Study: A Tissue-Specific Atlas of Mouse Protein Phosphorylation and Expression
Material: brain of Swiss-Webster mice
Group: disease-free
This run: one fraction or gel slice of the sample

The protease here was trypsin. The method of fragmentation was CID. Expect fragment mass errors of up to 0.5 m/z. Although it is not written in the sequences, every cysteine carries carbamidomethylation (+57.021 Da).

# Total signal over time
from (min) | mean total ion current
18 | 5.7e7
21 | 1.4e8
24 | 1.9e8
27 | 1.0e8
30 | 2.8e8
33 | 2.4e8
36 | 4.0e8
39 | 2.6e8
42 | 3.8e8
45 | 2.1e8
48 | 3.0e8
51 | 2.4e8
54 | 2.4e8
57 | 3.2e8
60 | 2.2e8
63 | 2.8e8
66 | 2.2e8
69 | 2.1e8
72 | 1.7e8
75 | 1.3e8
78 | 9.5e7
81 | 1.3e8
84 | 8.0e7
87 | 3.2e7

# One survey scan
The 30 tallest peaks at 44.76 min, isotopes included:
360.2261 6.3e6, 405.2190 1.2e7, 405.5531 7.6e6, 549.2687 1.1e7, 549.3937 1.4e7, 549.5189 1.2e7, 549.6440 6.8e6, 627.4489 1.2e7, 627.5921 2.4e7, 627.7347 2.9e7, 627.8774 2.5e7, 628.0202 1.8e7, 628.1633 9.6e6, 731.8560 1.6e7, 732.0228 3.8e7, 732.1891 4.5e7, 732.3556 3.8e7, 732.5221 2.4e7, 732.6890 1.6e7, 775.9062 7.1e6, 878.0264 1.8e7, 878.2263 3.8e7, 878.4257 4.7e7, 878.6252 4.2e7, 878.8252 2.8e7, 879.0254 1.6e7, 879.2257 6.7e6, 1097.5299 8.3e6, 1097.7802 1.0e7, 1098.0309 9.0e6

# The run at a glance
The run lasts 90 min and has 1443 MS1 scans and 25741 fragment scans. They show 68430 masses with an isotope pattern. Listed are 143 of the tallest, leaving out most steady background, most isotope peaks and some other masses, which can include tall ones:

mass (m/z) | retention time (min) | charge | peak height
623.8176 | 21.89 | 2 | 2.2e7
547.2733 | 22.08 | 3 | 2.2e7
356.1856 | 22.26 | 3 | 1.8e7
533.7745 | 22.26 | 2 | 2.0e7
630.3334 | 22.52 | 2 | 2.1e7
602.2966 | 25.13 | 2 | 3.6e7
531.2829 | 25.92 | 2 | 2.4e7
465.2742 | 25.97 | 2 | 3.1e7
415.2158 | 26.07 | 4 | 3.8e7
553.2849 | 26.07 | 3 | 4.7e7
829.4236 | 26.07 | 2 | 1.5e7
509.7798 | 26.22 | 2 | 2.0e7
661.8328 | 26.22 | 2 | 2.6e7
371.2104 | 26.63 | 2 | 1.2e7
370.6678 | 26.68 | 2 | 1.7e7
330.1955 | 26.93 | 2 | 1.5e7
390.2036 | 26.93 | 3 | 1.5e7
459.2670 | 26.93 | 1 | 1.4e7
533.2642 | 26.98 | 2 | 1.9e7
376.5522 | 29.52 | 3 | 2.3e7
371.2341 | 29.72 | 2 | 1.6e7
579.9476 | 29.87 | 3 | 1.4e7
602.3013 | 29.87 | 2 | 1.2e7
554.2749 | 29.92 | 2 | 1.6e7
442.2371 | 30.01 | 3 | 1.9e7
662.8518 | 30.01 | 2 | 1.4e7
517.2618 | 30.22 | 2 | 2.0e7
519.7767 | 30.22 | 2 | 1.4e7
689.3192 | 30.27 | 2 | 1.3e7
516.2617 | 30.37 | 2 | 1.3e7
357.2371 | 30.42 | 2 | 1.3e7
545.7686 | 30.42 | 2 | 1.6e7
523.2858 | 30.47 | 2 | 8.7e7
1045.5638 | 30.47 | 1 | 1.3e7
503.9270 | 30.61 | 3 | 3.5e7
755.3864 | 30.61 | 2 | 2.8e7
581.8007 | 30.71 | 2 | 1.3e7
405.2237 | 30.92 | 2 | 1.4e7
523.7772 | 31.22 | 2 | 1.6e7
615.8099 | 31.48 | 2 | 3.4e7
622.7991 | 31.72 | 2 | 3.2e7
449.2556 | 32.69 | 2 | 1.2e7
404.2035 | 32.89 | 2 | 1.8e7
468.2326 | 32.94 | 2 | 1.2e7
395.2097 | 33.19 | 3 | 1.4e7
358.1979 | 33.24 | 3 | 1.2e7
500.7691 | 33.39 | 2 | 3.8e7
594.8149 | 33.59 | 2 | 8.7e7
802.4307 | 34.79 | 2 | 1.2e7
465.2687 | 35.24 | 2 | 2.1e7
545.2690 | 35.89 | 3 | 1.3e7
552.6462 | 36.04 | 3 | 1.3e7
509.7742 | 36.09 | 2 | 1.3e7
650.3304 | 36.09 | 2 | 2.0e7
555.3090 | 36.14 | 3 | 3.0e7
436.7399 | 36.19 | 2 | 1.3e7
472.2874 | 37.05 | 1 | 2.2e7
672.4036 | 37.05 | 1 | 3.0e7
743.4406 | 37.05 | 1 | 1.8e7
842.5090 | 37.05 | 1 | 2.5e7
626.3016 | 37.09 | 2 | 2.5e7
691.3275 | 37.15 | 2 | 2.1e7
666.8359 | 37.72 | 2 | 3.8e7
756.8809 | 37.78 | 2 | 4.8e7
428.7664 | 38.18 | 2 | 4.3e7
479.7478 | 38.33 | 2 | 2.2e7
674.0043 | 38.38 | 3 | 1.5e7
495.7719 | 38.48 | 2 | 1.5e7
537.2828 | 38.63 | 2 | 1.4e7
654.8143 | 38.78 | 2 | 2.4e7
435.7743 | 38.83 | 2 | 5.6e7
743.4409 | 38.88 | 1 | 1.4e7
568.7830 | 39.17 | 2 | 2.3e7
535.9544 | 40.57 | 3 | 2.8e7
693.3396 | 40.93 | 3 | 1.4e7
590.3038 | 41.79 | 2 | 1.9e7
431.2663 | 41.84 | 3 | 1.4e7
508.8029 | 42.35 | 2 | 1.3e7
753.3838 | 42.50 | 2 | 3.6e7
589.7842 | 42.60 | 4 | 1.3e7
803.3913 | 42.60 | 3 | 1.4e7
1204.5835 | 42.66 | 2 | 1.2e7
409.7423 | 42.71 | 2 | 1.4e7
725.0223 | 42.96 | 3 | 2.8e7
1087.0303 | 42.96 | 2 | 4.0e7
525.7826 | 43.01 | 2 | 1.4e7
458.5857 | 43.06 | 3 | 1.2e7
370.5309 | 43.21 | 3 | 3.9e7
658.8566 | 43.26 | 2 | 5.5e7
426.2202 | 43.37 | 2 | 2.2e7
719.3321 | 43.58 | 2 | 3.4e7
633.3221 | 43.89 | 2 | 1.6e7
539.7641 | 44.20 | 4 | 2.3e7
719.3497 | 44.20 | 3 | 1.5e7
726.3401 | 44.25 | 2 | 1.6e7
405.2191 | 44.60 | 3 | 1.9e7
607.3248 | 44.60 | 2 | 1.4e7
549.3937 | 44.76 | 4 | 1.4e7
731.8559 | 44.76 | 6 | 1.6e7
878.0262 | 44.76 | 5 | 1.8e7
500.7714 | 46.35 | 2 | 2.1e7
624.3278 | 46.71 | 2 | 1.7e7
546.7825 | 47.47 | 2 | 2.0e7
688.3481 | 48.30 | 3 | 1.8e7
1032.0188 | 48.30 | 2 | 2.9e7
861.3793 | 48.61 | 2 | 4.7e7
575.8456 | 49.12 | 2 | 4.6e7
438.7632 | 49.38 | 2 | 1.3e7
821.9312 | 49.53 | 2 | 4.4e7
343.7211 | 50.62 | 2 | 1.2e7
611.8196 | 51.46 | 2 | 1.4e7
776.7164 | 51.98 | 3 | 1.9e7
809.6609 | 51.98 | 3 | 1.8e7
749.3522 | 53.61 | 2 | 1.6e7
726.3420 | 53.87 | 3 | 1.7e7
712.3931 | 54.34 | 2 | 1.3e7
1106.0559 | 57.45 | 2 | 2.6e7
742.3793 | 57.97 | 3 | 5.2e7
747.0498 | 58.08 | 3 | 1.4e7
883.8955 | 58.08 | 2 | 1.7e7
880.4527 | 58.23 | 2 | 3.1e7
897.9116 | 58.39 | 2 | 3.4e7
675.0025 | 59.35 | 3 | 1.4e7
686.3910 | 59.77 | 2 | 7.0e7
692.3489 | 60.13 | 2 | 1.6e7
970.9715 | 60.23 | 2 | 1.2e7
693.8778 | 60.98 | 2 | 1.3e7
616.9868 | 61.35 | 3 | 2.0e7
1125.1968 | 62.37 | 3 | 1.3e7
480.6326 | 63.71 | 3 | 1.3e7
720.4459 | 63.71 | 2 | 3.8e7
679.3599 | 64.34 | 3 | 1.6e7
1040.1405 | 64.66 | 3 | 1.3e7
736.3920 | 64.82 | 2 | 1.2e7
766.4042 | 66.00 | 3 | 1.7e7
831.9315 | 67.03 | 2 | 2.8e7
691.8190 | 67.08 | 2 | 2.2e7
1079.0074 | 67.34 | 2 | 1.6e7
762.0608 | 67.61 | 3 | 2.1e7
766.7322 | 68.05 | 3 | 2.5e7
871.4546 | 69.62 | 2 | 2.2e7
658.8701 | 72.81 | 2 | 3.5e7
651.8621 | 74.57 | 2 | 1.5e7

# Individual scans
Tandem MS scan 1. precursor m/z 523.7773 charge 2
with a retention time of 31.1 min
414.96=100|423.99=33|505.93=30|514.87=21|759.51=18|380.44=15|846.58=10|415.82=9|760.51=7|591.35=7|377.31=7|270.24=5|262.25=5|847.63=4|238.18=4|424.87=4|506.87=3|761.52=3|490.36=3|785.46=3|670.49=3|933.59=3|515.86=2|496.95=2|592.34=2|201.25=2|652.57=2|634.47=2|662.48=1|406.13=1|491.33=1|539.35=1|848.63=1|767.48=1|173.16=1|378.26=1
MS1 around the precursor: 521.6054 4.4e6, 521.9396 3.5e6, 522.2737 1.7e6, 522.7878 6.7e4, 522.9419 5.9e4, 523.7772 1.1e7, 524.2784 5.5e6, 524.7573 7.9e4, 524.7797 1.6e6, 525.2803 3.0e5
Annotation: {"y2 +SR": 262.25, "b2 +TA": 173.16, "b4 +LE": 414.96, "b7 +EQL": 785.46, "b7-18": 767.48, "prec-18(2+)": 514.87, "b4 M+1": 415.82}
Candidate: TALEEQLSR (low); or LREKEEDK (very low)
The fragments do not clearly separate these candidates.

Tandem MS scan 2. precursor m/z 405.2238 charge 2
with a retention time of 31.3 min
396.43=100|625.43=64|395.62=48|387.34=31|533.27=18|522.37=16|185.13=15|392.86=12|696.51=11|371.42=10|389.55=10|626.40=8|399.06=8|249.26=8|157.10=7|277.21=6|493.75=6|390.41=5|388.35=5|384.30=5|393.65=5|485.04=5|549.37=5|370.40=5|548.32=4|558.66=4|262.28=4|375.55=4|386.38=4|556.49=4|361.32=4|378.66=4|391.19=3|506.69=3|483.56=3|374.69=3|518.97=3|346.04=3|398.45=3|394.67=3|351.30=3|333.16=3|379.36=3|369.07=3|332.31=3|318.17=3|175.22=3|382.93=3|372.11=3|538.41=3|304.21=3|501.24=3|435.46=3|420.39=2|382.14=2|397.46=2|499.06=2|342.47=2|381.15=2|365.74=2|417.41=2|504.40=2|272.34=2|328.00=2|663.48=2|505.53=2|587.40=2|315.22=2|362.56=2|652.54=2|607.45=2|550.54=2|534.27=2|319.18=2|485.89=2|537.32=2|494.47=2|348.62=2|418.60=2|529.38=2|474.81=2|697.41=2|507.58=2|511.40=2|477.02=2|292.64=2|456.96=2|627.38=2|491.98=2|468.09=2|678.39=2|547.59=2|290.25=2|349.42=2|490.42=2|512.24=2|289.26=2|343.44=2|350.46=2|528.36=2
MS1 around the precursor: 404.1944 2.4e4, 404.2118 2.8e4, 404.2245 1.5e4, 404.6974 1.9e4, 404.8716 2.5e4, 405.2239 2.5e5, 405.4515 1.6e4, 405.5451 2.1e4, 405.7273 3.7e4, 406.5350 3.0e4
Annotation: {"y2 +DK": 262.28, "y4 +YL": 538.41, "y5 +S": 625.43, "y6 +A": 696.51, "b2 +LA": 185.13, "b3 +S": 272.34, "b5 +YL": 548.32, "a2": 157.10, "prec-18(2+)": 396.43, "y5 M+1": 626.40, "y6 M+1": 697.41}
Candidate: LASYLDK (high)

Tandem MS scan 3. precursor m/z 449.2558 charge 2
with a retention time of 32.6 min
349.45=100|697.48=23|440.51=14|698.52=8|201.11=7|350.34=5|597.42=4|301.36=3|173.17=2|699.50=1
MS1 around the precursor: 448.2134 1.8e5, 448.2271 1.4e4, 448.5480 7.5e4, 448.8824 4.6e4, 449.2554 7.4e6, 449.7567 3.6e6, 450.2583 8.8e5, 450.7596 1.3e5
Annotation: {"y3 +PGK": 301.36, "y7": 697.48, "y7(2+)": 349.45, "b2 +LS": 201.11, "b6": 597.42, "a2": 173.17, "prec-18(2+)": 440.51, "y7 M+1": 698.52}
Candidate: LSPDAIPGK (fairly high)

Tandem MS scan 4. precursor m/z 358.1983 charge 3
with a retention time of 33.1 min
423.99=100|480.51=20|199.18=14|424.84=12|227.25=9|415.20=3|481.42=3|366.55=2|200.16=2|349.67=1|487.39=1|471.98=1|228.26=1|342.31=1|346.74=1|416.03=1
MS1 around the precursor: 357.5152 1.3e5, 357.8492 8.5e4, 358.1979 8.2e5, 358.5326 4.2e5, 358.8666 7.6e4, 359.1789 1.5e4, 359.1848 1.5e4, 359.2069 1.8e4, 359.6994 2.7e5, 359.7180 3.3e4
Annotation: {"y7(2+)": 423.99, "y8(2+) +I": 480.51, "b2 +LI": 227.25, "a2": 199.18}
Candidate: LIDVNHYAK (high)

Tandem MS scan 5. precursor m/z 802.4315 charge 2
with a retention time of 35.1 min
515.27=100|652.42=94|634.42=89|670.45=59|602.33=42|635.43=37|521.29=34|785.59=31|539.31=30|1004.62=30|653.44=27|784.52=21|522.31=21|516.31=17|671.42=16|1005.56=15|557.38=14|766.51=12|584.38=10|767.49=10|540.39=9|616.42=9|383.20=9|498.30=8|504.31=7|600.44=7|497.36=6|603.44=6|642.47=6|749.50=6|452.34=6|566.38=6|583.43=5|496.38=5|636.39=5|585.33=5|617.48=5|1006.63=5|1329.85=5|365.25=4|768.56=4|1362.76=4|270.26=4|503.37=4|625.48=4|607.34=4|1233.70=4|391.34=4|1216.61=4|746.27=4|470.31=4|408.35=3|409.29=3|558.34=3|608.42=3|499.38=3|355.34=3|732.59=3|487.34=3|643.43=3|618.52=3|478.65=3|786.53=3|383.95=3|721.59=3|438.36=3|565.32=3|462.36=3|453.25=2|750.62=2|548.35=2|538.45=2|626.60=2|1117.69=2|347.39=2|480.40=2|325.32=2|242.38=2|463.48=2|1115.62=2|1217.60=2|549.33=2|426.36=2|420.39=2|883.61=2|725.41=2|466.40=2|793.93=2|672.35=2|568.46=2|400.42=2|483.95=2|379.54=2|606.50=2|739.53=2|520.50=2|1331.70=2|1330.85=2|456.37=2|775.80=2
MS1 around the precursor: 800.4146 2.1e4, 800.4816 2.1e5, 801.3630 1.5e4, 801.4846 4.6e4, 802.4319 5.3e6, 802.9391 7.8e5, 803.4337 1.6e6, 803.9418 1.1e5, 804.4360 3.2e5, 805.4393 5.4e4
Annotation: {"y4": 487.34, "y6 +AY": 721.59, "y9 +PGE": 1004.62, "y11 +TQ": 1233.70, "y12 +E": 1362.76, "b2 +LK": 242.38, "b5 +ETQ": 600.44, "b10": 1117.69, "b12 +VI": 1329.85, "y4-17": 470.31, "y10-17": 1115.62, "b5-17": 583.43, "y9 M+1": 1005.56, "b12 M+1": 1330.85}
Candidate: LKETQPGEAYVIQK (fairly high)

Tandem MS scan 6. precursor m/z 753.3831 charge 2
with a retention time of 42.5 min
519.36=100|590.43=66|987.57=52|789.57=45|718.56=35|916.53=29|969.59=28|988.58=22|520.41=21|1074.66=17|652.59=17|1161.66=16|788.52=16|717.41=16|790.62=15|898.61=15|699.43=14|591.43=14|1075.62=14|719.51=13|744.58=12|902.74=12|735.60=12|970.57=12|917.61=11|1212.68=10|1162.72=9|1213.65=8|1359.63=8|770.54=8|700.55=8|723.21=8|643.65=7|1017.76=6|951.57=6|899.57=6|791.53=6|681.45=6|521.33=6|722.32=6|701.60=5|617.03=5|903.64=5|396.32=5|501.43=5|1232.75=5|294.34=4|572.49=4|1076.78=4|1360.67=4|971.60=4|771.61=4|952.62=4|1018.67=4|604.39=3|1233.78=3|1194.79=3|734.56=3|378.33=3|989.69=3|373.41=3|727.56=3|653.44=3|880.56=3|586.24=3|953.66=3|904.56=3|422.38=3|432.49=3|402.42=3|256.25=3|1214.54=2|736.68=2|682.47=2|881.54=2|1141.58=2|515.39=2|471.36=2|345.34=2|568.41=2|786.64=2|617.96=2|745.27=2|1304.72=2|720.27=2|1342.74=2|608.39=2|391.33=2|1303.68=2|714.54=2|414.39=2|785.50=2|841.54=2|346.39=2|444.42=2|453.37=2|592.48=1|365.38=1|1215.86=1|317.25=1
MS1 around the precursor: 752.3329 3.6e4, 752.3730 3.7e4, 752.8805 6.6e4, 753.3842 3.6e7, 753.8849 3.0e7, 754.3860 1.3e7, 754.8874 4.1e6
Annotation: {"y2 +FK": 294.34, "y4 +GA": 422.38, "y5 +P": 519.36, "y6 +A": 590.43, "y7 +Q": 718.56, "y8 +A": 789.57, "y9 +L": 902.74, "y10 +D": 1017.76, "y11 +G": 1074.66, "y12 +S": 1161.66, "y13 +A": 1232.75, "y13(2+)": 617.03, "y14(2+) +A": 652.59, "b4": 345.34, "b7 +SGD": 604.39, "b8 +L": 717.41, "b9 +A": 788.52, "b10 +Q": 916.53, "b11 +A": 987.57, "b13 +PG": 1141.58, "b14 +A": 1212.68, "b15 +F": 1359.63, "y5-18": 501.43, "b3-18": 256.25, "b6-18": 471.36, "b7-18": 586.24, "b8-18": 699.43, "b9-18": 770.54, "b10-18": 898.61, "b11-18": 969.59, "b15-17": 1342.74, "prec-18(2+)": 744.58, "y5 M+1": 520.41, "y6 M+1": 591.43, "y7 M+1": 719.51, "b9-18 M+1": 771.61, "y8 M+1": 790.62, "y9 M+1": 903.64, "b10 M+1": 917.61, "b11 M+1": 988.58, "y10 M+1": 1018.67, "y11 M+1": 1075.62, "y12 M+1": 1162.72, "b14 M+1": 1213.65, "y13 M+1": 1233.78, "b15 M+1": 1360.67}
Candidate: TTAASGDLAQAPGAFK (high)

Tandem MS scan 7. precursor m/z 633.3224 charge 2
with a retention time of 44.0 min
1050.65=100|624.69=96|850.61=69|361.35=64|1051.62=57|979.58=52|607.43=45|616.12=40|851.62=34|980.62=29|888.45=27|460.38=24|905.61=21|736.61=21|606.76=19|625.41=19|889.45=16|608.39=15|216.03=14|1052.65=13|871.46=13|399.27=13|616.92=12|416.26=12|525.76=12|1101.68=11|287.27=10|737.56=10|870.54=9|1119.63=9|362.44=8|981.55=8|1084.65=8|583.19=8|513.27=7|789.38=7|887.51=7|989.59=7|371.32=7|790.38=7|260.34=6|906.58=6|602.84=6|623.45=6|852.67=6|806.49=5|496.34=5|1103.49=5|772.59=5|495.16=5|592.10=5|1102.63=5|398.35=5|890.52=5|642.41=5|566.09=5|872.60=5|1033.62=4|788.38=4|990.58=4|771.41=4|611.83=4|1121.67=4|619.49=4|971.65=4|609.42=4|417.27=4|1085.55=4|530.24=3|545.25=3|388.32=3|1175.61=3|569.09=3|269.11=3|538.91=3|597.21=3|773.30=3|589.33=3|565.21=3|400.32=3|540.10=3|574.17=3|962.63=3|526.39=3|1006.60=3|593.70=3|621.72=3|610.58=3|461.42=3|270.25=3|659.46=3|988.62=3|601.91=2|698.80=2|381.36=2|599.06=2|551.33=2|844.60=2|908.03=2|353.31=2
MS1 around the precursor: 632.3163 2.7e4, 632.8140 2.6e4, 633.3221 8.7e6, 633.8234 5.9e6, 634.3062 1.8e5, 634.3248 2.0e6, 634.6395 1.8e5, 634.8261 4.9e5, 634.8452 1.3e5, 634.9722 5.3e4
Annotation: {"y2 +IK": 260.34, "y3 +T": 361.35, "y4 +V": 460.38, "y5 +F": 607.43, "y6 +E": 736.61, "y7 +N": 850.61, "y8 +E": 979.58, "y9 +A": 1050.65, "y9(2+)": 525.76, "b3 +TNA": 287.27, "b4 +E": 416.26, "b5 +N": 530.24, "b6 +E": 659.46, "b7 +F": 806.49, "b8 +V": 905.61, "b9 +T": 1006.60, "b10 +I": 1119.63, "y9-17": 1033.62, "b4-18": 398.35, "b4-17": 399.27, "b5-17": 513.27, "b6-17": 642.41, "b7-18": 788.38, "b7-17": 789.38, "b8-18": 887.51, "b8-17": 888.45, "b9-18": 988.62, "b9-17": 989.59, "b10-18": 1101.68, "a4": 388.32, "prec-18(2+)": 624.69, "y3 M+1": 362.44, "b4-17 M+1": 400.32, "b4 M+1": 417.27, "y4 M+1": 461.42, "y5 M+1": 608.39, "y6 M+1": 737.56, "y7 M+1": 851.62, "b8-17 M+1": 889.45, "b8 M+1": 906.58, "y8 M+1": 980.62, "b9-17 M+1": 990.58, "y9 M+1": 1051.62}
Candidate: TNAENEFVTIK (high)

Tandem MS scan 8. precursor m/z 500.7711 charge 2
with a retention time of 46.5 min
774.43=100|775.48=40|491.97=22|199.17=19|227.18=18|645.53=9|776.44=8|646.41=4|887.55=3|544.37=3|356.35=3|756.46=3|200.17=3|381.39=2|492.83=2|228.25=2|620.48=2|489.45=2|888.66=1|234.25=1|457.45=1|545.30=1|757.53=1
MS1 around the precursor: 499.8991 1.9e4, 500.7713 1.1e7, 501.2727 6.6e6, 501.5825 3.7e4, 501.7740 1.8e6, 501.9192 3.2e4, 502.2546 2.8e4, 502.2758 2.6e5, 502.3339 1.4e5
Annotation: {"y2 +SK": 234.25, "y3 +F": 381.39, "y4 +Y": 544.37, "y5 +T": 645.53, "y6 +E": 774.43, "y7 +I": 887.55, "b2 +LI": 227.18, "b3 +E": 356.35, "b4 +T": 457.45, "b5 +Y": 620.48, "y6-18": 756.46, "a2": 199.17, "prec-18(2+)": 491.97, "y4 M+1": 545.30, "y5 M+1": 646.41, "y6 M+1": 775.48, "y7 M+1": 888.66}
Candidate: LIETYFSK (high)

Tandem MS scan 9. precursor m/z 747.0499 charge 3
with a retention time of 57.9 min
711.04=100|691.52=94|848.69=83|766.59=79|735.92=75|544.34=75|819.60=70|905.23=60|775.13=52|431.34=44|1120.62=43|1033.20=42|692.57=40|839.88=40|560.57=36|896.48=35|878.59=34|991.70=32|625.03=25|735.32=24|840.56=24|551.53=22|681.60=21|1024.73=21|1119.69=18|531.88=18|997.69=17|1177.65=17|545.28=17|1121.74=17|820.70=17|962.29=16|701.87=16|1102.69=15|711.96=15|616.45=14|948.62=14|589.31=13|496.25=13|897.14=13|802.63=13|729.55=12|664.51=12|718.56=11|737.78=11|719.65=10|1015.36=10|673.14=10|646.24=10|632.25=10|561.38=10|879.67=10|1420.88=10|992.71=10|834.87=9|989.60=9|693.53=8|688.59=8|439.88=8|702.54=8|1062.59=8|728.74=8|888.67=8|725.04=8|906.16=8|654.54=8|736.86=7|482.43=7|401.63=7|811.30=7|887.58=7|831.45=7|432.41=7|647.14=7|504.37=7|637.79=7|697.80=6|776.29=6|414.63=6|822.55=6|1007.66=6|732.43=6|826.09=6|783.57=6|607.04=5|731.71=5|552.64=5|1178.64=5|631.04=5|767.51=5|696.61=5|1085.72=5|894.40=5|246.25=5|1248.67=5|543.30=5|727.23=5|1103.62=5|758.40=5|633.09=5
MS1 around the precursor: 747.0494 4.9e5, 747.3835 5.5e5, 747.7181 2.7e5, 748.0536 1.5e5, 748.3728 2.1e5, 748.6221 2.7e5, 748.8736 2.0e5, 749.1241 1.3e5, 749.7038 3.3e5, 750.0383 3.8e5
Annotation: {"y9": 991.70, "y10 +Q": 1119.69, "y10(2+)": 560.57, "b8": 894.40, "b9 +L": 1007.66, "b10 +L": 1120.62, "b11 +Q": 1248.67, "b11(2+)": 625.03, "b15(2+)": 839.88, "b19(2+)": 1033.20, "y5-18": 543.30, "y12-18(2+)": 664.51, "b14-18(2+)": 766.59, "b18(2+) or b9-18": 989.60, "b10-18 or y10-17": 1102.69, "y9 M+1": 992.71, "b10 M+1": 1121.74}
Candidate: SFLGSCLELLQTSLEADISR (medium)

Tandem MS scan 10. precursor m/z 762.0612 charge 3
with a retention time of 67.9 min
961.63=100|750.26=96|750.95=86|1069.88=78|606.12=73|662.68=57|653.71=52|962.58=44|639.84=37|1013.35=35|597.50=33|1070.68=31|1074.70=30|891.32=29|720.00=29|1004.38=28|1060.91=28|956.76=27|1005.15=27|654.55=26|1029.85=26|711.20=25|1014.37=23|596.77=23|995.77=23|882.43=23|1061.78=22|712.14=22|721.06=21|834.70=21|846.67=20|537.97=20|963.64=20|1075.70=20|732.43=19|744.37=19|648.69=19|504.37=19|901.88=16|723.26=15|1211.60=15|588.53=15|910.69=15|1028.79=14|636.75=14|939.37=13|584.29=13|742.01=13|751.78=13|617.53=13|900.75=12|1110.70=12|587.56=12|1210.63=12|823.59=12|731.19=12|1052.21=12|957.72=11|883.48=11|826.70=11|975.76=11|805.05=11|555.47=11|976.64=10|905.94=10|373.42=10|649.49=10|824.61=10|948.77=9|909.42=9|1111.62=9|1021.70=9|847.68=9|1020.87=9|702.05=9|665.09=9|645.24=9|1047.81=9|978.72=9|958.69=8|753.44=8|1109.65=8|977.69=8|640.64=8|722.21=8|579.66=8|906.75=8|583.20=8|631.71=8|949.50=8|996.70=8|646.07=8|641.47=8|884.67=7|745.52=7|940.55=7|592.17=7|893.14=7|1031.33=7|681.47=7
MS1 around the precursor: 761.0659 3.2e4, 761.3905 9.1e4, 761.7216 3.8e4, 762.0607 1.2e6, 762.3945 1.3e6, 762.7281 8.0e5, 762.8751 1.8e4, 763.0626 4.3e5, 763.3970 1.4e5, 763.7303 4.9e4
Annotation: {"y3 +LIK": 373.42, "y4 +M": 504.37, "y5 +I": 617.53, "y6 +D": 732.43, "y7 +N": 846.67, "y8 +D": 961.63, "y9 +L": 1074.70, "y10(2+) +T": 588.53, "y14(2+)": 805.05, "y16(2+) +PN": 910.69, "y18(2+) +TH": 1029.85, "b7": 823.59, "b10 +N(deam)GN": 1109.65, "b10(2+)": 555.47, "b11 +T": 1210.63, "b11(2+)": 606.12, "b12(2+) +L": 662.68, "b13(2+) +D": 720.00, "b15(2+) +ND": 834.70, "b16(2+) +I": 891.32, "b17(2+) +M": 956.76, "b18(2+) +L": 1013.35, "b19(2+) +I": 1069.88, "y10-18(2+)": 579.66, "y7 M+1": 847.68, "y8 M+1": 962.58, "y9 M+1": 1075.70}
Candidate: IITHPNFN(deam)GNTLDNDIMLIK (fairly high); or IITHPNFNGN(deam)TLDNDIMLIK (very low)
Too few site-determining ions to place the modification firmly.

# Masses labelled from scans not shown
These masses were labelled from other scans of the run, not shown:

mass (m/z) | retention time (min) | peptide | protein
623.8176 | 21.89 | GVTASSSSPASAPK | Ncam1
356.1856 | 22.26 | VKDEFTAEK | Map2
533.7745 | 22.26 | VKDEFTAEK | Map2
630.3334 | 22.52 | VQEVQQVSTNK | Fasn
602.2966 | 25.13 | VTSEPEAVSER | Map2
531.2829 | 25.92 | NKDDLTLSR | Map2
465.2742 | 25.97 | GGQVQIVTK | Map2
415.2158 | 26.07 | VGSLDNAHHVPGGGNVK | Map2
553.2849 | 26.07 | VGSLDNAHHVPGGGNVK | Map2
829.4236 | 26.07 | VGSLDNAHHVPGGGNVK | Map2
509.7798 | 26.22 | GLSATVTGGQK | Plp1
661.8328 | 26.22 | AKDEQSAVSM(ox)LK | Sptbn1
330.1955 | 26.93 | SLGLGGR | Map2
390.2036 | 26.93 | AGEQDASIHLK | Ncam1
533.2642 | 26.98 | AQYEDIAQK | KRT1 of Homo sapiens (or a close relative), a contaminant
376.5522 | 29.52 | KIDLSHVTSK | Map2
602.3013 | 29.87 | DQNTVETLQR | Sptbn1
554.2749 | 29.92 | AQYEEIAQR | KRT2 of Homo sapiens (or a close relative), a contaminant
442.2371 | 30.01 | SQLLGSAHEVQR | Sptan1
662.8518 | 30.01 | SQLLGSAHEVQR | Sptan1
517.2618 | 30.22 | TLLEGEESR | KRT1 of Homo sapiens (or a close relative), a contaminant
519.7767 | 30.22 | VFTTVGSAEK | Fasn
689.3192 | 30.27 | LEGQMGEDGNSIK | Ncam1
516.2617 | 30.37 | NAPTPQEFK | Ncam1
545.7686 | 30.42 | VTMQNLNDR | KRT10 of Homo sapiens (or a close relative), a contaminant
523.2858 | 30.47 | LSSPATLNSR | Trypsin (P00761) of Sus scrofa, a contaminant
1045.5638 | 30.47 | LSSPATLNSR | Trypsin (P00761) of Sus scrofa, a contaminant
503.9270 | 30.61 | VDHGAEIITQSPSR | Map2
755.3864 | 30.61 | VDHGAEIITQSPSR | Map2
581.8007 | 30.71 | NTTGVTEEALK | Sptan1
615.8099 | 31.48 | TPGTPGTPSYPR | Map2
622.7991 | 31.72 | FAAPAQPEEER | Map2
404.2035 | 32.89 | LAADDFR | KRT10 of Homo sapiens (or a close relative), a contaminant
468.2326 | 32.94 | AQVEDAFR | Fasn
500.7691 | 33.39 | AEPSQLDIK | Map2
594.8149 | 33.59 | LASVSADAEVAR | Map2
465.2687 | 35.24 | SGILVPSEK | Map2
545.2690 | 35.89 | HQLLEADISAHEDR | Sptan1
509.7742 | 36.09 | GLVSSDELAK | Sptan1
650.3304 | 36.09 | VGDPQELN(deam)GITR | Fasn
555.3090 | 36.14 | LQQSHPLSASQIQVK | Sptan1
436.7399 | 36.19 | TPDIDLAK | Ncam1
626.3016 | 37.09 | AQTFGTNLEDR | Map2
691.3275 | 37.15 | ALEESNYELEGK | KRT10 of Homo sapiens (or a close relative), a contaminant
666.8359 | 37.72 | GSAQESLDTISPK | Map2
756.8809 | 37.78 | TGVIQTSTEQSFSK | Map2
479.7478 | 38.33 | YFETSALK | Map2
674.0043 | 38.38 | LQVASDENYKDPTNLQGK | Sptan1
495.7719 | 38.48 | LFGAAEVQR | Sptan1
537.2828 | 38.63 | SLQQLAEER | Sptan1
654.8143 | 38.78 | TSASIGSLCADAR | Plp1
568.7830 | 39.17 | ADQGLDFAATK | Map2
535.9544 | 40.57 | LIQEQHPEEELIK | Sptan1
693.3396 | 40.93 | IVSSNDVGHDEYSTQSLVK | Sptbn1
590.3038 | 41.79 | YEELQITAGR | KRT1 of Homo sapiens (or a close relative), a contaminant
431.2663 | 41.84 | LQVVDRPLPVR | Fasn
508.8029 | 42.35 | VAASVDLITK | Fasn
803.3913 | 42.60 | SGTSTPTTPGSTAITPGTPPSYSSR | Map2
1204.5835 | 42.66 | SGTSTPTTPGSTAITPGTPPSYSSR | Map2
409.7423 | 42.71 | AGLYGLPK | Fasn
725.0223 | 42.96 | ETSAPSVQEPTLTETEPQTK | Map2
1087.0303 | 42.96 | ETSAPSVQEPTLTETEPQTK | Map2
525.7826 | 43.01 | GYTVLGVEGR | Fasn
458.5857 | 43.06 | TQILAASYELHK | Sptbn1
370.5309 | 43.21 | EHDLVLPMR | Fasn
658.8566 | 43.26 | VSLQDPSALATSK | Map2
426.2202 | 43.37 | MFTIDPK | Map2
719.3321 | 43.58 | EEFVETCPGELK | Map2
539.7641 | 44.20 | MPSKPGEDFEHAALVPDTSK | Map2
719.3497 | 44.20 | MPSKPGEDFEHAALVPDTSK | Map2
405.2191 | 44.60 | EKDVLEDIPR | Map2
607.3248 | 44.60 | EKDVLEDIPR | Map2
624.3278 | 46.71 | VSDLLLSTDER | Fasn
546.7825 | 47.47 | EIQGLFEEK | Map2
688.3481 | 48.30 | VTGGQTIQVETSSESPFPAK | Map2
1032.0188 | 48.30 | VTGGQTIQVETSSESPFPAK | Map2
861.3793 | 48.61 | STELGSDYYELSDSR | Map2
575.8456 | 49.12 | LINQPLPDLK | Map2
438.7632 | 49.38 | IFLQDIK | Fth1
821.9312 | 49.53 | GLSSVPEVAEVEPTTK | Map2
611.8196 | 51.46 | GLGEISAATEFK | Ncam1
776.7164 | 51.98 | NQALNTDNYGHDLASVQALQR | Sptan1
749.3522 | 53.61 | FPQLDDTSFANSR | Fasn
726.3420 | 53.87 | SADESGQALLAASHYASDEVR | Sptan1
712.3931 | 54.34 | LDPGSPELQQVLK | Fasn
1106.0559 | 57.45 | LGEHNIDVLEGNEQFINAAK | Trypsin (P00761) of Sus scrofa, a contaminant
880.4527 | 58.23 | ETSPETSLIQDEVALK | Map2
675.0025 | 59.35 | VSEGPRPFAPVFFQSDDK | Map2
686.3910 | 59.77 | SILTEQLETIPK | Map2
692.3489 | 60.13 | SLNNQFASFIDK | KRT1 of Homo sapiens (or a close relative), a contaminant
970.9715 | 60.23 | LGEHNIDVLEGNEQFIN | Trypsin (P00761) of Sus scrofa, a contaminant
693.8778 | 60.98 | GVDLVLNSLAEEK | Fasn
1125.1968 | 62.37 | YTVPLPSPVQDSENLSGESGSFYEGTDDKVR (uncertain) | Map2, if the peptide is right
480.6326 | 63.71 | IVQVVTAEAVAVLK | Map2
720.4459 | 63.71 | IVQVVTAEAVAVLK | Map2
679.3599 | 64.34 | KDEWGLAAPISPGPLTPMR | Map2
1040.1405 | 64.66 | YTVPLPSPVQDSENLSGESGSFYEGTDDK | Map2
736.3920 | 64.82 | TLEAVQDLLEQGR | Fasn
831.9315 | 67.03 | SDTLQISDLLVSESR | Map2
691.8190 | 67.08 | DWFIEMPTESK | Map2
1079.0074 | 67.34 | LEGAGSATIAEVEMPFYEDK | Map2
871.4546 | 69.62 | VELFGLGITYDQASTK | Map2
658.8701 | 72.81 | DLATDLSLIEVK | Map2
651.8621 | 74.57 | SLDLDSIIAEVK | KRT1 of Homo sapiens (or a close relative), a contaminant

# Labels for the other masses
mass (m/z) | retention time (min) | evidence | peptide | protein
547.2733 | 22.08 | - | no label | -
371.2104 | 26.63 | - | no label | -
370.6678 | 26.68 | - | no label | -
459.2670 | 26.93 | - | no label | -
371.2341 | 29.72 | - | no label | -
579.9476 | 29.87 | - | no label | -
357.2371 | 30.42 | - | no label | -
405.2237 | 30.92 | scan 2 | LASYLDK | KRT10 of Homo sapiens (or a close relative), a contaminant
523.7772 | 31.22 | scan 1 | TALEEQLSR (only a guess) | Myo18a, if the peptide is right
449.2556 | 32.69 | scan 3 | LSPDAIPGK | Fasn
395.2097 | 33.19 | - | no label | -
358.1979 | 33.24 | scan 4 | LIDVNHYAK | Sptan1
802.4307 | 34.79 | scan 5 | LKETQPGEAYVIQK | Map1b
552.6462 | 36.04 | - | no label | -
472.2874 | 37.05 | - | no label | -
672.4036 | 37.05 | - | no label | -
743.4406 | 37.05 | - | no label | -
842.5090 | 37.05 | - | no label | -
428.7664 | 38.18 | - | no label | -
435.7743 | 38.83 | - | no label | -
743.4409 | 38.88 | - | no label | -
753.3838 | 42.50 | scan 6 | TTAASGDLAQAPGAFK | Map2
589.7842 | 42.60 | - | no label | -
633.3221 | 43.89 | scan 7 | TNAENEFVTIK | KRT1 of Homo sapiens (or a close relative), a contaminant
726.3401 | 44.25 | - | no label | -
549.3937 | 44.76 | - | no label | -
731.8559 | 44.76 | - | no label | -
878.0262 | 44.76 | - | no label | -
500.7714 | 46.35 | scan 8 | LIETYFSK | Plp1
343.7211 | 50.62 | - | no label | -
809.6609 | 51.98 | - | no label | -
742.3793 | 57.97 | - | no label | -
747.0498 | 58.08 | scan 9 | SFLGSCLELLQTSLEADISR (uncertain) | Rab3gap2, if the peptide is right
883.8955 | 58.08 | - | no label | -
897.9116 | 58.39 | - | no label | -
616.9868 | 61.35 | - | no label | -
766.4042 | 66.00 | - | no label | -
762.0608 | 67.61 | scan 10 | IITHPNFN(deam)GNTLDNDIMLIK (site uncertain) | Trypsin (P00761) of Sus scrofa, a contaminant
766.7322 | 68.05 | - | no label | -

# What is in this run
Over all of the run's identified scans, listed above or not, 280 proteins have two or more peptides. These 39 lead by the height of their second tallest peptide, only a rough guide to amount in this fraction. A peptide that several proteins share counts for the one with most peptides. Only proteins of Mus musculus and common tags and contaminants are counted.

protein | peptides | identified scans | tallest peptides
Trypsin (P00761, Sus scrofa), a common contaminant | 16 | 65 | 1.4e8 9.1e7 8.7e7
Microtubule-associated protein 2 (Map2, P20357) | 157 | 734 | 8.7e7 7.0e7 5.5e7
Spectrin alpha chain, non-erythrocytic 1 (Sptan1, P16546) | 185 | 537 | 3.0e7 2.8e7 1.9e7
Fatty acid synthase (Fasn, P19096) | 150 | 476 | 3.9e7 2.1e7 2.0e7
Myelin proteolipid protein (Plp1, P60202) | 8 | 19 | 2.4e7 2.1e7 2.0e7
Keratin, type II cytoskeletal 1 (KRT1, P04264, Homo sapiens), a common contaminant | 47 | 123 | 3.6e7 2.0e7 2.0e7
Keratin, type I cytoskeletal 10 (KRT10, P13645, Homo sapiens), a common contaminant | 35 | 87 | 2.1e7 1.8e7 1.6e7
Neural cell adhesion molecule 1 (Ncam1, P13595) | 52 | 168 | 2.2e7 1.5e7 1.4e7
Spectrin beta chain, non-erythrocytic 1 (Sptbn1, Q62261) | 141 | 399 | 2.6e7 1.4e7 1.4e7
Microtubule-associated protein 1B (Map1b, P14873) | 117 | 314 | 1.2e7 1.1e7 8.5e6
Myosin-10 (Myh10, Q61879) | 122 | 281 | 1.2e7 1.0e7 1.0e7
DmX-like protein 2 (Dmxl2, Q8BPN8) | 155 | 362 | 1.0e7 9.6e6 8.0e6
Ferritin heavy chain (Fth1, P09528) | 12 | 34 | 1.3e7 9.1e6 7.7e6
Keratin, type I cytoskeletal 9 (KRT9, P35527, Homo sapiens), a common contaminant | 31 | 75 | 8.4e6 8.3e6 7.2e6
Keratin, type II cytoskeletal 2 epidermal (KRT2, P35908, Homo sapiens), a common contaminant | 34 | 57 | 1.6e7 8.2e6 8.0e6
Microtubule-associated protein 1A (Map1a, Q9QYR6) | 96 | 204 | 8.0e6 7.0e6 5.4e6
Inositol 1,4,5-trisphosphate-gated calcium channel ITPR1 (Itpr1, P11881) | 125 | 286 | 9.3e6 6.9e6 6.2e6
Talin-2 (Tln2, Q71LX4) | 113 | 284 | 8.9e6 6.7e6 6.6e6
Ubiquitin carboxyl-terminal hydrolase 9X (Usp9x, P70398) | 116 | 259 | 6.1e6 6.0e6 6.0e6
Keratin, type II cytoskeletal 6A (KRT6A, P02538, Homo sapiens), a common contaminant | 15 | 24 | 6.9e6 6.0e6 2.5e6
Keratin, type I cytoskeletal 14 (KRT14, P02533, Homo sapiens), a common contaminant | 9 | 15 | 6.3e6 5.9e6 1.1e6
Clathrin heavy chain 1 (Cltc, Q68FD5) | 86 | 178 | 5.3e6 5.0e6 4.8e6
Keratin, type I cytoskeletal 16 (KRT16, P08779, Homo sapiens), a common contaminant | 19 | 37 | 5.2e6 4.9e6 3.3e6
Syntaxin-1B (Stx1b, P61264) | 13 | 36 | 7.3e6 4.8e6 4.8e6
Tln2 protein (Tln2, B2RY15) | 6 | 18 | 5.5e6 4.6e6 1.5e6
Neurofibromin (Nf1, Q04690) | 84 | 142 | 6.6e6 4.3e6 3.1e6
Ferritin light chain 1 (Ftl1, P29391) | 8 | 17 | 4.9e6 4.1e6 2.8e6
Neurobeachin (Nbea, Q9EPN1) | 108 | 225 | 5.2e6 3.9e6 3.6e6
Spectrin beta chain (Sptbn2, Q68FG2) | 101 | 205 | 6.0e6 3.8e6 3.6e6
Sodium/potassium-transporting ATPase subunit alpha-3 (Atp1a3, Q6PIC6) | 28 | 55 | 4.3e6 3.8e6 2.6e6
Myosin-9 (Myh9, Q8VDD5) | 76 | 139 | 4.8e6 3.7e6 3.4e6
Tenascin (Tnc, Q80YX1) | 53 | 84 | 3.8e6 3.7e6 3.4e6
Ankyrin-2 (Ank2, Q8C8R3) | 93 | 171 | 3.8e6 3.5e6 2.8e6
Receptor-type tyrosine-protein phosphatase zeta (Ptprz1, B9EKR1) | 22 | 32 | 4.3e6 3.5e6 2.1e6
Keratin, type II cytoskeletal 6B (KRT6B, P04259, Homo sapiens), a common contaminant | 2 | 4 | 4.5e6 3.3e6
Neurocan core protein (Ncan, P55066) | 26 | 43 | 3.2e6 3.0e6 2.8e6
Talin-1 (Tln1, P26039) | 76 | 146 | 2.8e6 2.7e6 2.5e6
Cytoskeleton-associated protein 5 (Ckap5, A2AGT5) | 68 | 106 | 3.1e6 2.7e6 2.7e6
A-kinase anchor protein 12 (Akap12, Q9WTQ5) | 56 | 124 | 3.2e6 2.6e6 2.5e6